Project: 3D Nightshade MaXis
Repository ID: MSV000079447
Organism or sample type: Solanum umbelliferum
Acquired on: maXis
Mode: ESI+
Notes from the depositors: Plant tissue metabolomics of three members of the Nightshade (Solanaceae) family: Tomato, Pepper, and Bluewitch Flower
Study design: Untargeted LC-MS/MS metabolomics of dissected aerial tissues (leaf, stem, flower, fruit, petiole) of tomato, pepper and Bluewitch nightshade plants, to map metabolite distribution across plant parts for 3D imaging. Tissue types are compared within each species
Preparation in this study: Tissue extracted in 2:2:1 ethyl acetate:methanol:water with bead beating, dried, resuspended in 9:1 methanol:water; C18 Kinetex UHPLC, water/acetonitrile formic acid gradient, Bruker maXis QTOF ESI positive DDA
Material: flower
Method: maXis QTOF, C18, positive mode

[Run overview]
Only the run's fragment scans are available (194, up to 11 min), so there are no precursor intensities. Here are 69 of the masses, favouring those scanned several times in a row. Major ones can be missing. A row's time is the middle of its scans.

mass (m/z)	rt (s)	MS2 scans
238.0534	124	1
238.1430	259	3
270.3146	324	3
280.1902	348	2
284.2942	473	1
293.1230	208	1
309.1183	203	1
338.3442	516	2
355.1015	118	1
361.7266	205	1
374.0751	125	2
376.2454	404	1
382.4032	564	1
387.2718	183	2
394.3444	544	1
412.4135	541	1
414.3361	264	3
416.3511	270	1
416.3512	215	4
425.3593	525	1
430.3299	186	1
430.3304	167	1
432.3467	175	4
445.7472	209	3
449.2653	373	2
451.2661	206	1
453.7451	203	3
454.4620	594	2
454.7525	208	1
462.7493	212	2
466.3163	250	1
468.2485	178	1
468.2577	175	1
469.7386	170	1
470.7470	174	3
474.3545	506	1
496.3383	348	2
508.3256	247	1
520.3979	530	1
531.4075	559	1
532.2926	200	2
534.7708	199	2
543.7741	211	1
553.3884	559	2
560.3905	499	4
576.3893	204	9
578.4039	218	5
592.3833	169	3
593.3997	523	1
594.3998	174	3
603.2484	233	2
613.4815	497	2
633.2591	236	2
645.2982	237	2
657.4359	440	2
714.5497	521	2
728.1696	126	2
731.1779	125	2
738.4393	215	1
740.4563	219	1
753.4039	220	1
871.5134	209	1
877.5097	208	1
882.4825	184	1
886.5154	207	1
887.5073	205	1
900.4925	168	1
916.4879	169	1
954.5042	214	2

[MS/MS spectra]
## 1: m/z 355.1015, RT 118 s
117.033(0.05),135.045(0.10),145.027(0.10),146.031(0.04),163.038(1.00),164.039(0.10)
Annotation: [M+H]+ of Chlorogenic Acid (C16H18O9); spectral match. O=C(C=Cc1ccc(O)c(O)c1)OC1CC(O)(C(=O)O)CC(O)C1O Could also be Cryptochlorogenic acid (O=C(C=Cc1ccc(O)c(O)c1)OC1C(O)CC(O)(C(=O)O)CC1O). Class: Organic oxygen compounds / Organooxygen compounds.
Annotated peaks:
  m/z 117.033 C8H5O+
  m/z 135.045 C8H7O2+
  m/z 145.027 C9H5O2+
  m/z 163.038 C9H7O3+ (C7H12O6 lost)

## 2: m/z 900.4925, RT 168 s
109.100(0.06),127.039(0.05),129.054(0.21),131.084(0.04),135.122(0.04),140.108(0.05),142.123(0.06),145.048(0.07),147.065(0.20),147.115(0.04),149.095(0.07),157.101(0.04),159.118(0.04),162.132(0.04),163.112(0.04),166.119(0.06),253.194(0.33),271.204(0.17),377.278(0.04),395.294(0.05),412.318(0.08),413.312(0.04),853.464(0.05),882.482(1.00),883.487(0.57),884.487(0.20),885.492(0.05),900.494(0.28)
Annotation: Tentatively CC1CNC2(OC3CC4C5CC=C6CC(OC7OC(CO)C(O)C(OC8OC(CO)C(O)C(O)C8O)C7OC7OC(C)C(O)C(O)C7O)CCC6(C)C5CCC4(C)C3C2C)C(O)C1 or a related isomer (C45H73NO17, [M+H]+). Class: Steroids and steroid derivatives.
Annotated peaks:
  m/z 109.100 C8H13+
  m/z 127.039 C6H7O3+
  m/z 129.054 C6H9O3+
  m/z 142.123 C8H16NO+
  m/z 147.065 C6H11O4+
  m/z 149.095 C10H13O+
  m/z 157.101 C12H13+
  m/z 163.112 C11H15O+
  m/z 253.194 C19H25+
  m/z 271.204 C19H27O+
  m/z 395.294 C27H39O2+
  m/z 853.464 C44H69O16+ (CH5NO lost)
  m/z 882.482 C45H72NO16+ (H2O lost)
  m/z 900.494 precursor

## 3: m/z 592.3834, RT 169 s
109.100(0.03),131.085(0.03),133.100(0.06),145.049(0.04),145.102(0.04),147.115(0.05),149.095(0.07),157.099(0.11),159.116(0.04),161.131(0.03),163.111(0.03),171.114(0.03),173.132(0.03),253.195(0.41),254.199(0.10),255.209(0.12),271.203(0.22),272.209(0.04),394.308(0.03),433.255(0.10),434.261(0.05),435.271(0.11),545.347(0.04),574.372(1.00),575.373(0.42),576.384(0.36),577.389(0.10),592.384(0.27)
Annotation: Likely formula C33H53NO8 ([M+H]+, ion C33H54NO8+). Class: Steroids and steroid derivatives.
Annotated peaks:
  m/z 133.100 C10H13+
  m/z 145.049 C6H9O4+
  m/z 149.095 C10H13O+
  m/z 253.195 C19H25+
  m/z 255.209 C19H27+
  m/z 433.255 C25H37O6+ (C8H17NO2 lost)
  m/z 435.271 C25H39O6+ (C8H15NO2 lost)
  m/z 574.372 C33H52NO7+ (H2O lost)
  m/z 592.384 precursor

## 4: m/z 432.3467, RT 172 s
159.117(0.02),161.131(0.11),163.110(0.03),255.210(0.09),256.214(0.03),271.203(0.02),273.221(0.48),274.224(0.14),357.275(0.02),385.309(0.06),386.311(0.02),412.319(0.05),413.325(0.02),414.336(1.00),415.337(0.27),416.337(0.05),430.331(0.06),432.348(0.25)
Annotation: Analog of 22,26-Imino-5alpha-cholestan-3beta,16beta-diol (CC1CCC(C(C)C2C(O)CC3C4CCC5CC(O)CCC5(C)C4CCC32C)NC1); mass difference +13.9793, +O -H2. (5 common, 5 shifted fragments) Formula C27H45NO3, [M+H]+. Most simply CH2 oxidized to a carbonyl, position undetermined. The formula is firmer than the structure.
Annotated peaks:
  m/z 159.117 C12H15+
  m/z 161.131 C12H17+
  m/z 255.210 C19H27+ (C8H19NO3 lost)
  m/z 273.221 C19H29O+ (C8H17NO2 lost)
  m/z 414.336 C27H44NO2+ (H2O lost)
  m/z 432.348 precursor

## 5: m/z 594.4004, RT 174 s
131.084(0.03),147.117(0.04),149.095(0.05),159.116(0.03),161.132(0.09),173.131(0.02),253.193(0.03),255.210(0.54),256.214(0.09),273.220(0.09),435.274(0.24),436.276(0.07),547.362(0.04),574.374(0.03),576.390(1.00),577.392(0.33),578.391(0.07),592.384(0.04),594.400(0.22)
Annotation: Likely formula C33H55NO8 ([M+H]+, ion C33H56NO8+). Class: Steroids and steroid derivatives.
Candidates for C33H55NO8 [M+H]+, with the chance of each:
  CC1CNC2(OC3CC4C5CCC6CC(OC7OC(CO)C(O)C(O)C7O)CCC6(C)C5CCC4(C)C3C2C)C(O)C1 (in silico) 18%
  none of these 82%
Annotated peaks:
  m/z 147.117 C11H15+
  m/z 149.095 C10H13O+
  m/z 161.132 C12H17+
  m/z 255.210 C19H27+
  m/z 273.220 C19H29O+
  m/z 435.274 C25H39O6+ (C8H17NO2 lost)
  m/z 576.390 C33H54NO7+ (H2O lost)
  m/z 594.400 precursor

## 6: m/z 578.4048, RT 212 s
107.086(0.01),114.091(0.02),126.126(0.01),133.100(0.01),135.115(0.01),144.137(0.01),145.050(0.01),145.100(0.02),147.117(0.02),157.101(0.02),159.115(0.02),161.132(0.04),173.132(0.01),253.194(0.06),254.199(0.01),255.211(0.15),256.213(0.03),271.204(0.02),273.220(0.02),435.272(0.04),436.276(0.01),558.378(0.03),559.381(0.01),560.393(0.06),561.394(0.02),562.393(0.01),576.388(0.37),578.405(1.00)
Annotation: Likely formula C33H55NO7 ([M+H]+, ion C33H56NO7+).

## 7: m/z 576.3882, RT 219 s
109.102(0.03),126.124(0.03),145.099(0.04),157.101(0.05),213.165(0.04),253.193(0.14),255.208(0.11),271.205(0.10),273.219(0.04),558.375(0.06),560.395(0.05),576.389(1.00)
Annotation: Likely formula C33H53NO7 ([M+H]+, ion C33H54NO7+). Class: Steroids and steroid derivatives.
Candidates for C33H53NO7 [M+H]+, with the chance of each:
  3beta-{O-glucopyranosyloxy}-22alphaN-spirosol-5-ene, CC1CCC2(NC1)OC1CC3C4CC=C5CC(OC6OC(CO)C(O)C(O)C6O)CCC5(C)C4CCC3(C)C1C2C 31%
  none of these 69%
Annotated peaks:
  m/z 109.102 C8H13+
  m/z 157.101 C12H13+
  m/z 213.165 C16H21+
  m/z 253.193 C19H25+
  m/z 271.205 C19H27O+
  m/z 558.375 C33H52NO6+ (H2O lost)
  m/z 576.389 precursor

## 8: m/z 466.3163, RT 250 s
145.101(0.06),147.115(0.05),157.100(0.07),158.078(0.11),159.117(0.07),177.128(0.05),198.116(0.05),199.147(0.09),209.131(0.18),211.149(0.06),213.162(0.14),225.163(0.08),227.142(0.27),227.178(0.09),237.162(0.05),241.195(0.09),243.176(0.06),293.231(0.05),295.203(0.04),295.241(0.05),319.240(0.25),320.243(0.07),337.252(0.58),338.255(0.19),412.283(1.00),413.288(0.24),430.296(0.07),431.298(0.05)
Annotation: Level 3: C26H43NO6 | [M+H]+ | glycocholic acid or isomer | OC1CC2C(C(O)CC3CC(O)CCC32C)C2CCC(C(C)CCC(=O)NCC(=O)O)C12C.
Annotated peaks:
  m/z 159.117 C12H15+
  m/z 199.147 C15H19+
  m/z 209.131 C16H17+
  m/z 211.149 C16H19+
  m/z 213.162 C16H21+
  m/z 225.163 C17H21+
  m/z 227.142 C16H19O+
  m/z 227.178 C17H23+
  m/z 241.195 C18H25+
  m/z 243.176 C17H23O+
  m/z 293.231 C15H33O5+ (C11H11NO lost)
  m/z 319.240 C24H31+
  m/z 337.252 C24H33O+
  m/z 412.283 C26H38NO3+ (3 H2O lost)
  m/z 430.296 C26H40NO4+ (2 H2O lost)

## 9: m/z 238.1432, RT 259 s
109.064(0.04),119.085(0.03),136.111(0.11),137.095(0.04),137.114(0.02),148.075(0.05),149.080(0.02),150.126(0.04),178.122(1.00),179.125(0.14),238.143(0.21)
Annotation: Likely formula C13H19NO3 ([M+H]+, ion C13H20NO3+).
Annotated peaks:
  m/z 109.064 C7H9O+ (C6H11NO2 lost)
  m/z 136.111 C9H14N+ (C4H6O3 lost)
  m/z 137.095 C9H13O+ (C4H7NO2 lost)
  m/z 148.075 C9H10NO+ (C4H10O2 lost)
  m/z 178.122 C11H16NO+ (C2H4O2 lost)
  m/z 238.143 precursor

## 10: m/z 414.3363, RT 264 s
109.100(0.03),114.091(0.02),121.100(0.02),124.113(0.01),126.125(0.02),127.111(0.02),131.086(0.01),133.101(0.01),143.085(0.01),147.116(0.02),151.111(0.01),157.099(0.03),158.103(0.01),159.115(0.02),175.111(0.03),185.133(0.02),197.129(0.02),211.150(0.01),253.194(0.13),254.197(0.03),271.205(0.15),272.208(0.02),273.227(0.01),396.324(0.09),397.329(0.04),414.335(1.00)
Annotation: [M+H]+ of Solasodine (C27H43NO2); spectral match. C12=CCC3C(CCC4(C)C3CC3OC5(CCC(C)CN5)C(C)C34)C1(C)CCC(O)C2. (Lipids and lipid-like molecules > Steroids and steroid derivatives).
Annotated peaks:
  m/z 147.116 C11H15+
  m/z 175.111 C12H15O+
  m/z 211.150 C16H19+
  m/z 253.194 C19H25+ (C8H19NO2 lost)
  m/z 271.205 C19H27O+ (C8H17NO lost)
  m/z 396.324 C27H42NO+ (H2O lost)
  m/z 414.335 precursor

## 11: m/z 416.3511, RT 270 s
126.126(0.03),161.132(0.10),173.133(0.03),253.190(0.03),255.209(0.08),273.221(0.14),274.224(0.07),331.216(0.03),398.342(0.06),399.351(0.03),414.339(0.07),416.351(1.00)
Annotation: Likely Tomatidine, CC1CCC2(NC1)OC1CC3C4CCC5CC(O)CCC5(C)C4CCC3(C)C1C2C (C27H45NO2, [M+H]+). Class: Steroids and steroid derivatives.
Candidates for C27H45NO2 [M+H]+, with the chance of each:
  Tomatidine, CC1CCC2(NC1)OC1CC3C4CCC5CC(O)CCC5(C)C4CCC3(C)C1C2C 88%
  none of these 12%
Annotated peaks:
  m/z 126.126 C8H16N+
  m/z 161.132 C12H17+
  m/z 173.133 C13H17+
  m/z 255.209 C19H27+ (C8H19NO2 lost)
  m/z 273.221 C19H29O+ (C8H17NO lost)
  m/z 398.342 C27H44NO+ (H2O lost)
  m/z 416.351 precursor

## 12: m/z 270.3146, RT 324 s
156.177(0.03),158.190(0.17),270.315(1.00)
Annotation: [M]+ of C18H40N; best candidate, uncertain: Dimethyldioctylammonium, CCCCCCCC[N+](C)(C)CCCCCCCC. Class: Organonitrogen compounds.
Candidates for C18H40N [M]+, with the chance of each:
  Dimethyldioctylammonium, CCCCCCCC[N+](C)(C)CCCCCCCC 61%
  none of these 39%
Annotated peaks:
  m/z 158.190 C10H24N+ (C8H16 lost)
  m/z 270.315 precursor

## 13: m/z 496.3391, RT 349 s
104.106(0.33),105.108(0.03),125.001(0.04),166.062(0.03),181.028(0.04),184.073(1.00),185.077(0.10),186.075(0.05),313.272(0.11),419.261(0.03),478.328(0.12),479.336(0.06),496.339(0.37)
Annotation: [M+H]+ of LPC 16:0, C24H50NO7P (rule-based lipid annotation).
Annotated peaks:
  m/z 104.106 C5H14NO+
  m/z 125.001 C2H6O4P+
  m/z 184.073 C5H15NO4P+
  m/z 313.272 C19H37O3+ (C5H14NO4P lost)
  m/z 478.328 C24H49NO6P+ (H2O lost)
  m/z 496.339 precursor

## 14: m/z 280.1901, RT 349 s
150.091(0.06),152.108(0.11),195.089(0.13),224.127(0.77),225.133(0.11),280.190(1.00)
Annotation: Likely formula C16H25NO3 ([M+H]+, ion C16H26NO3+).
Annotated peaks:
  m/z 150.091 C9H12NO+ (C7H14O2 lost)
  m/z 152.108 C9H14NO+ (C7H12O2 lost)
  m/z 224.127 C12H18NO3+ (C4H8 lost)
  m/z 280.190 precursor

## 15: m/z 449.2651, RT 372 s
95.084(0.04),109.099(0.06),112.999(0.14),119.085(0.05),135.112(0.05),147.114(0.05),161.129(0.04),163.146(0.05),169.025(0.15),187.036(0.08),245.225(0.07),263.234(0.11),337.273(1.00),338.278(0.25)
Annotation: Tentatively CCCCCC=CCC=CCCCCCCCC(=O)OCC(O)COP(=O)(O)OC or a related isomer (C22H41O7P, [M+H]+). Class: Glycerophospholipids.
Annotated peaks:
  m/z 112.999 CH6O4P+
  m/z 119.085 C9H11+
  m/z 169.025 C4H10O5P+
  m/z 187.036 C4H12O6P+
  m/z 245.225 C18H29+
  m/z 337.273 C21H37O3+ (CH5O4P lost)

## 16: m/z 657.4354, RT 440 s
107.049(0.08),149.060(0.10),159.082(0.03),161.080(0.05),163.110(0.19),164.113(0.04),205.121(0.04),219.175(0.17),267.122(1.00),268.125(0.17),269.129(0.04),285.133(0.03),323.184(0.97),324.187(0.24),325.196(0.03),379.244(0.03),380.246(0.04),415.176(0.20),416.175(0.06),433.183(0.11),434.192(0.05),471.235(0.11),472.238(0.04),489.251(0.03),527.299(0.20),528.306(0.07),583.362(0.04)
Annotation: [M+H]+ of C39H60O8; best candidate, uncertain: CC(C)(C)c1cc(CCC(=O)OCC(CO)(CO)COC(=O)CCc2cc(C(C)(C)C)c(O)c(C(C)(C)C)c2)cc(C(C)(C)C)c1O. Class: Benzene and substituted derivatives.
Candidates for C39H60O8 [M+H]+, with the chance of each:
  CC(C)(C)c1cc(CCC(=O)OCC(CO)(CO)COC(=O)CCc2cc(C(C)(C)C)c(O)c(C(C)(C)C)c2)cc(C(C)(C)C)c1O 65%
  CC(C)(C)c1cc(CCC(=O)OCC(C)(COC(=O)CCc2cc(C(C)(C)C)c(O)c(C(C)(C)C)c2)C(O)O)cc(C(C)(C)C)c1O 7%
  none of these 28%
Annotated peaks:
  m/z 107.049 C7H7O+
  m/z 149.060 C9H9O2+
  m/z 161.080 C7H13O4+
  m/z 219.175 C15H23O+
  m/z 267.122 C14H19O5+
  m/z 323.184 C18H27O5+
  m/z 415.176 C23H27O7+
  m/z 433.183 C23H29O8+
  m/z 471.235 C27H35O7+ (C12H26O lost)
  m/z 527.299 C31H43O7+ (C8H18O lost)

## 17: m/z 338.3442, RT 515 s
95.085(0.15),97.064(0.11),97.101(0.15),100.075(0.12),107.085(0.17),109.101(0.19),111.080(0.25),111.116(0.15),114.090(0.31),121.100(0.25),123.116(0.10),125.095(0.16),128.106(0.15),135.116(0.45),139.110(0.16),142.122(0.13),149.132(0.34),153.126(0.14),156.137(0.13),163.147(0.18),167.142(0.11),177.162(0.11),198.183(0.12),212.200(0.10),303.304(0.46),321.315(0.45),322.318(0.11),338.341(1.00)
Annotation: [M+H]+ of FA 22:1 amide, C22H43NO.
Annotated peaks:
  m/z 95.085 C7H11+
  m/z 97.064 C6H9O+
  m/z 97.101 C7H13+
  m/z 100.075 C5H10NO+
  m/z 107.085 C8H11+
  m/z 109.101 C8H13+
  m/z 111.080 C7H11O+
  m/z 111.116 C8H15+
  m/z 114.090 C6H12NO+
  m/z 121.100 C9H13+
  m/z 123.116 C9H15+
  m/z 125.095 C8H13O+
  m/z 128.106 C7H14NO+
  m/z 135.116 C10H15+
  m/z 142.122 C8H16NO+ (C14H28 lost)
  m/z 149.132 C11H17+
  m/z 153.126 C10H17O+ (C12H27N lost)
  m/z 156.137 C9H18NO+ (C13H26 lost)
  m/z 163.147 C12H19+
  m/z 167.142 C11H19O+ (C11H25N lost)
  m/z 177.162 C13H21+
  m/z 198.183 C12H24NO+ (C10H20 lost)
  m/z 212.200 C13H26NO+ (C9H18 lost)
  m/z 303.304 C22H39+ (H2O + NH3 lost)
  m/z 321.315 C22H41O+ (NH3 lost)
  m/z 338.341 precursor

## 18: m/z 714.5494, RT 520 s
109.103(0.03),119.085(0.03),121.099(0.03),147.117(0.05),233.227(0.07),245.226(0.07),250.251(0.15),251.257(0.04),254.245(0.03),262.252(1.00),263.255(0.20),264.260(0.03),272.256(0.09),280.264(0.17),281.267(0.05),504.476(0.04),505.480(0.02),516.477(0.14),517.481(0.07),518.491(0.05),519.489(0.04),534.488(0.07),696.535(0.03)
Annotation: Tentatively the lipid HexCer 34:2;O3 (C40H75NO9, [M+H]+).
Annotated peaks:
  m/z 147.117 C11H15+
  m/z 233.227 C17H29+
  m/z 245.226 C18H29+
  m/z 250.251 C17H32N+
  m/z 262.252 C18H32N+
  m/z 272.256 C16H34NO2+
  m/z 280.264 C18H34NO+
  m/z 504.476 C33H62NO2+
  m/z 516.477 C34H62NO2+ (C6H14O7 lost)
  m/z 517.481 C31H65O5+ (C9H11NO4 lost)
  m/z 518.491 C34H64NO2+ (C6H12O7 lost)
  m/z 534.488 C34H64NO3+ (C6H12O6 lost)

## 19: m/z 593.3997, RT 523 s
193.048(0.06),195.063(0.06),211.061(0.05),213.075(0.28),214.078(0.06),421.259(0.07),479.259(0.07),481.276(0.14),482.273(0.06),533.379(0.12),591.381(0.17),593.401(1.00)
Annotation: [M+Na]+ of C32H58O8; best candidate, uncertain: tris(2-ethylhexyl) 2-acetyloxypropane-1,2,3-tricarboxylate, CCCCC(CC)COC(=O)CC(CC(=O)OCC(CC)CCCC)(OC(C)=O)C(=O)OCC(CC)CCCC. Class: Carboxylic acids and derivatives.
Candidates for C32H58O8 [M+Na]+, with the chance of each:
  tris(2-ethylhexyl) 2-acetyloxypropane-1,2,3-tricarboxylate, CCCCC(CC)COC(=O)CC(CC(=O)OCC(CC)CCCC)(OC(C)=O)C(=O)OCC(CC)CCCC 57%
  CC(=O)OC(CC(=O)OCCCCCC(C)C)(CC(=O)OCCCCCC(C)C)C(=O)OCCCCCC(C)C 6%
  none of these 37%
Annotated peaks:
  m/z 195.063 C8H12NaO4+
  m/z 211.061 C10H11O5+
  m/z 421.259 C22H38NaO6+ (C10H20O2 lost)
  m/z 479.259 C24H40NaO8+ (C8H18 lost)
  m/z 481.276 C24H42NaO8+ (C8H16 lost)
  m/z 533.379 C30H54NaO6+ (C2H4O2 lost)
  m/z 593.401 precursor

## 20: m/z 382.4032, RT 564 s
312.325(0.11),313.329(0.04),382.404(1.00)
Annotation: Likely amylamine-C20:0, CCCCCCCCCCCCCCCCCCCC(=O)NCCCCC or a close isomer (C25H51NO, [M+H]+). Class: Fatty Acyls.
Candidates for C25H51NO [M+H]+, with the chance of each:
  amylamine-C20:0, CCCCCCCCCCCCCCCCCCCC(=O)NCCCCC 23%
  CCCCCCCCCCCCCCCCCCCC(=O)NCC(C)CC (in silico) 5%
  CCCCCCCCCCCCCCCCCCCC(=O)NCCC(C)C (in silico) 3%
  none of these 69%
Annotated peaks:
  m/z 312.325 C20H42NO+ (C5H10 lost)
  m/z 382.404 precursor

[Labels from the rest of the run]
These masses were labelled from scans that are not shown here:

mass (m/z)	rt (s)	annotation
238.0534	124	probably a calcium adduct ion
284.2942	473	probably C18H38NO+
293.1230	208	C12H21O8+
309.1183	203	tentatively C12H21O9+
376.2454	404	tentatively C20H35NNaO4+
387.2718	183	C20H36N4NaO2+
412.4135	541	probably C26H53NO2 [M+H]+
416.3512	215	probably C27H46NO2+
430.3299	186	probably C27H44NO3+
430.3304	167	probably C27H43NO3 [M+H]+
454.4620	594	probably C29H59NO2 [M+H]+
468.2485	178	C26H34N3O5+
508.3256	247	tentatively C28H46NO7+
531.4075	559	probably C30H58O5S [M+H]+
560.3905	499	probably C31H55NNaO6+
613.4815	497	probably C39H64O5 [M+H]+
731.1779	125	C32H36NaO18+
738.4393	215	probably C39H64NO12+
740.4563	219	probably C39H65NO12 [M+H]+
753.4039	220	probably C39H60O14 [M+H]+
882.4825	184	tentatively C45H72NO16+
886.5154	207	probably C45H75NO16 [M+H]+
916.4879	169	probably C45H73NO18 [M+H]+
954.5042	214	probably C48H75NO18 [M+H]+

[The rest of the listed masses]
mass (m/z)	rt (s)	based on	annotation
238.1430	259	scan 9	probably C13H19NO3 [M+H]+
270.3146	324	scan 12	tentatively Dimethyldioctylammonium, C18H40N [M]+, usually a lab contaminant
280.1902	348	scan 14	probably C16H25NO3 [M+H]+
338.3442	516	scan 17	FA 22:1 amide, C22H43NO [M+H]+, usually a lab contaminant
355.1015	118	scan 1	putatively Chlorogenic Acid or an isomer, C16H18O9 [M+H]+
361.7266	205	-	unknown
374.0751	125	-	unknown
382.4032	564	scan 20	likely amylamine-C20:0 or an isomer, C25H51NO [M+H]+
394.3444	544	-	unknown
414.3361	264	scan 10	putatively Solasodine, C27H43NO2 [M+H]+
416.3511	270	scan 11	likely Tomatidine, C27H45NO2 [M+H]+
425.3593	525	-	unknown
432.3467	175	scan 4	probably C27H45NO3 [M+H]+
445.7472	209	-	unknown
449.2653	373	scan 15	tentatively CCCCCC=CCC=CCCCCCCCC(=O)OCC(O)COP(=O)(O)OC or an isomer, C22H41O7P [M+H]+
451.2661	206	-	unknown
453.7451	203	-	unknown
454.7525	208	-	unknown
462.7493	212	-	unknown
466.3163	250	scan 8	tentatively glycocholic acid or an isomer, C26H43NO6 [M+H]+
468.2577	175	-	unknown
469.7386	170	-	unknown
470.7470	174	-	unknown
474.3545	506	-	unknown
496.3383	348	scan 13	LPC 16:0, C24H50NO7P [M+H]+
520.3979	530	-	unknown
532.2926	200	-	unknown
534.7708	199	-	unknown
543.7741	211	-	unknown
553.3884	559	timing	probably [M+Na]+ of the molecule that gives 531.4075 (C30H58O5S)
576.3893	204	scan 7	probably C33H53NO7 [M+H]+
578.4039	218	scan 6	probably C33H55NO7 [M+H]+
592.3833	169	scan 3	probably C33H53NO8 [M+H]+
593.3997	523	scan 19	tentatively tris(2-ethylhexyl) 2-acetyloxypropane-1,2,3-tricarboxylate, C32H58O8 [M+Na]+, usually a lab contaminant
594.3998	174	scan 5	probably C33H55NO8 [M+H]+
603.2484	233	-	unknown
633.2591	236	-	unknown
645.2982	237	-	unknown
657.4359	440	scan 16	tentatively CC(C)(C)c1cc(CCC(=O)OCC(CO)(CO)COC(=O)CCc2cc(C(C)(C)C)c(O)c(C(C)(C)C)c2)cc(C(C)(C)C)c1O, C39H60O8 [M+H]+, usually a lab contaminant
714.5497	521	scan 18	tentatively HexCer 34:2;O3, C40H75NO9 [M+H]+
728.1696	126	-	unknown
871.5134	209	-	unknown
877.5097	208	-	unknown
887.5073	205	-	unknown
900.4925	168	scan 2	tentatively CC1CNC2(OC3CC4C5CC=C6CC(OC7OC(CO)C(O)C(OC8OC(CO)C(O)C(O)C8O)C7OC7OC(C)C(O)C(O)C7O)CCC6(C)C5CCC4(C)C3C2C)C(O)C1 or an isomer, C45H73NO17 [M+H]+

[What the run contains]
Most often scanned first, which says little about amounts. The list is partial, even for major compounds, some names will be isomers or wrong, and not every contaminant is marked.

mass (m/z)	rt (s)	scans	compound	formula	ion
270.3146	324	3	tentatively Dimethyldioctylammonium, usually a lab contaminant	C18H40N	[M]+
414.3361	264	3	putatively Solasodine	C27H43NO2	[M+H]+
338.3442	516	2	FA 22:1 amide, usually a lab contaminant	C22H43NO	[M+H]+
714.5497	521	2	tentatively HexCer 34:2;O3	C40H75NO9	[M+H]+
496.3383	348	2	LPC 16:0	C24H50NO7P	[M+H]+
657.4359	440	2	tentatively CC(C)(C)c1cc(CCC(=O)OCC(CO)(CO)COC(=O)CCc2cc(C(C)(C)C)c(O)c(C(C)(C)C)c2)cc(C(C)(C)C)c1O, usually a lab contaminant	C39H60O8	[M+H]+
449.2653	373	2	tentatively CCCCCC=CCC=CCCCCCCCC(=O)OCC(O)COP(=O)(O)OC or an isomer	C22H41O7P	[M+H]+
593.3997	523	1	tentatively tris(2-ethylhexyl) 2-acetyloxypropane-1,2,3-tricarboxylate, usually a lab contaminant	C32H58O8	[M+Na]+
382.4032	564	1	likely amylamine-C20:0 or an isomer	C25H51NO	[M+H]+
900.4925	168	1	tentatively CC1CNC2(OC3CC4C5CC=C6CC(OC7OC(CO)C(O)C(OC8OC(CO)C(O)C(O)C8O)C7OC7OC(C)C(O)C(O)C7O)CCC6(C)C5CCC4(C)C3C2C)C(O)C1 or an isomer	C45H73NO17	[M+H]+
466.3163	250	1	tentatively glycocholic acid or an isomer	C26H43NO6	[M+H]+
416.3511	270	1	likely Tomatidine	C27H45NO2	[M+H]+
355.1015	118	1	putatively Chlorogenic Acid or an isomer	C16H18O9	[M+H]+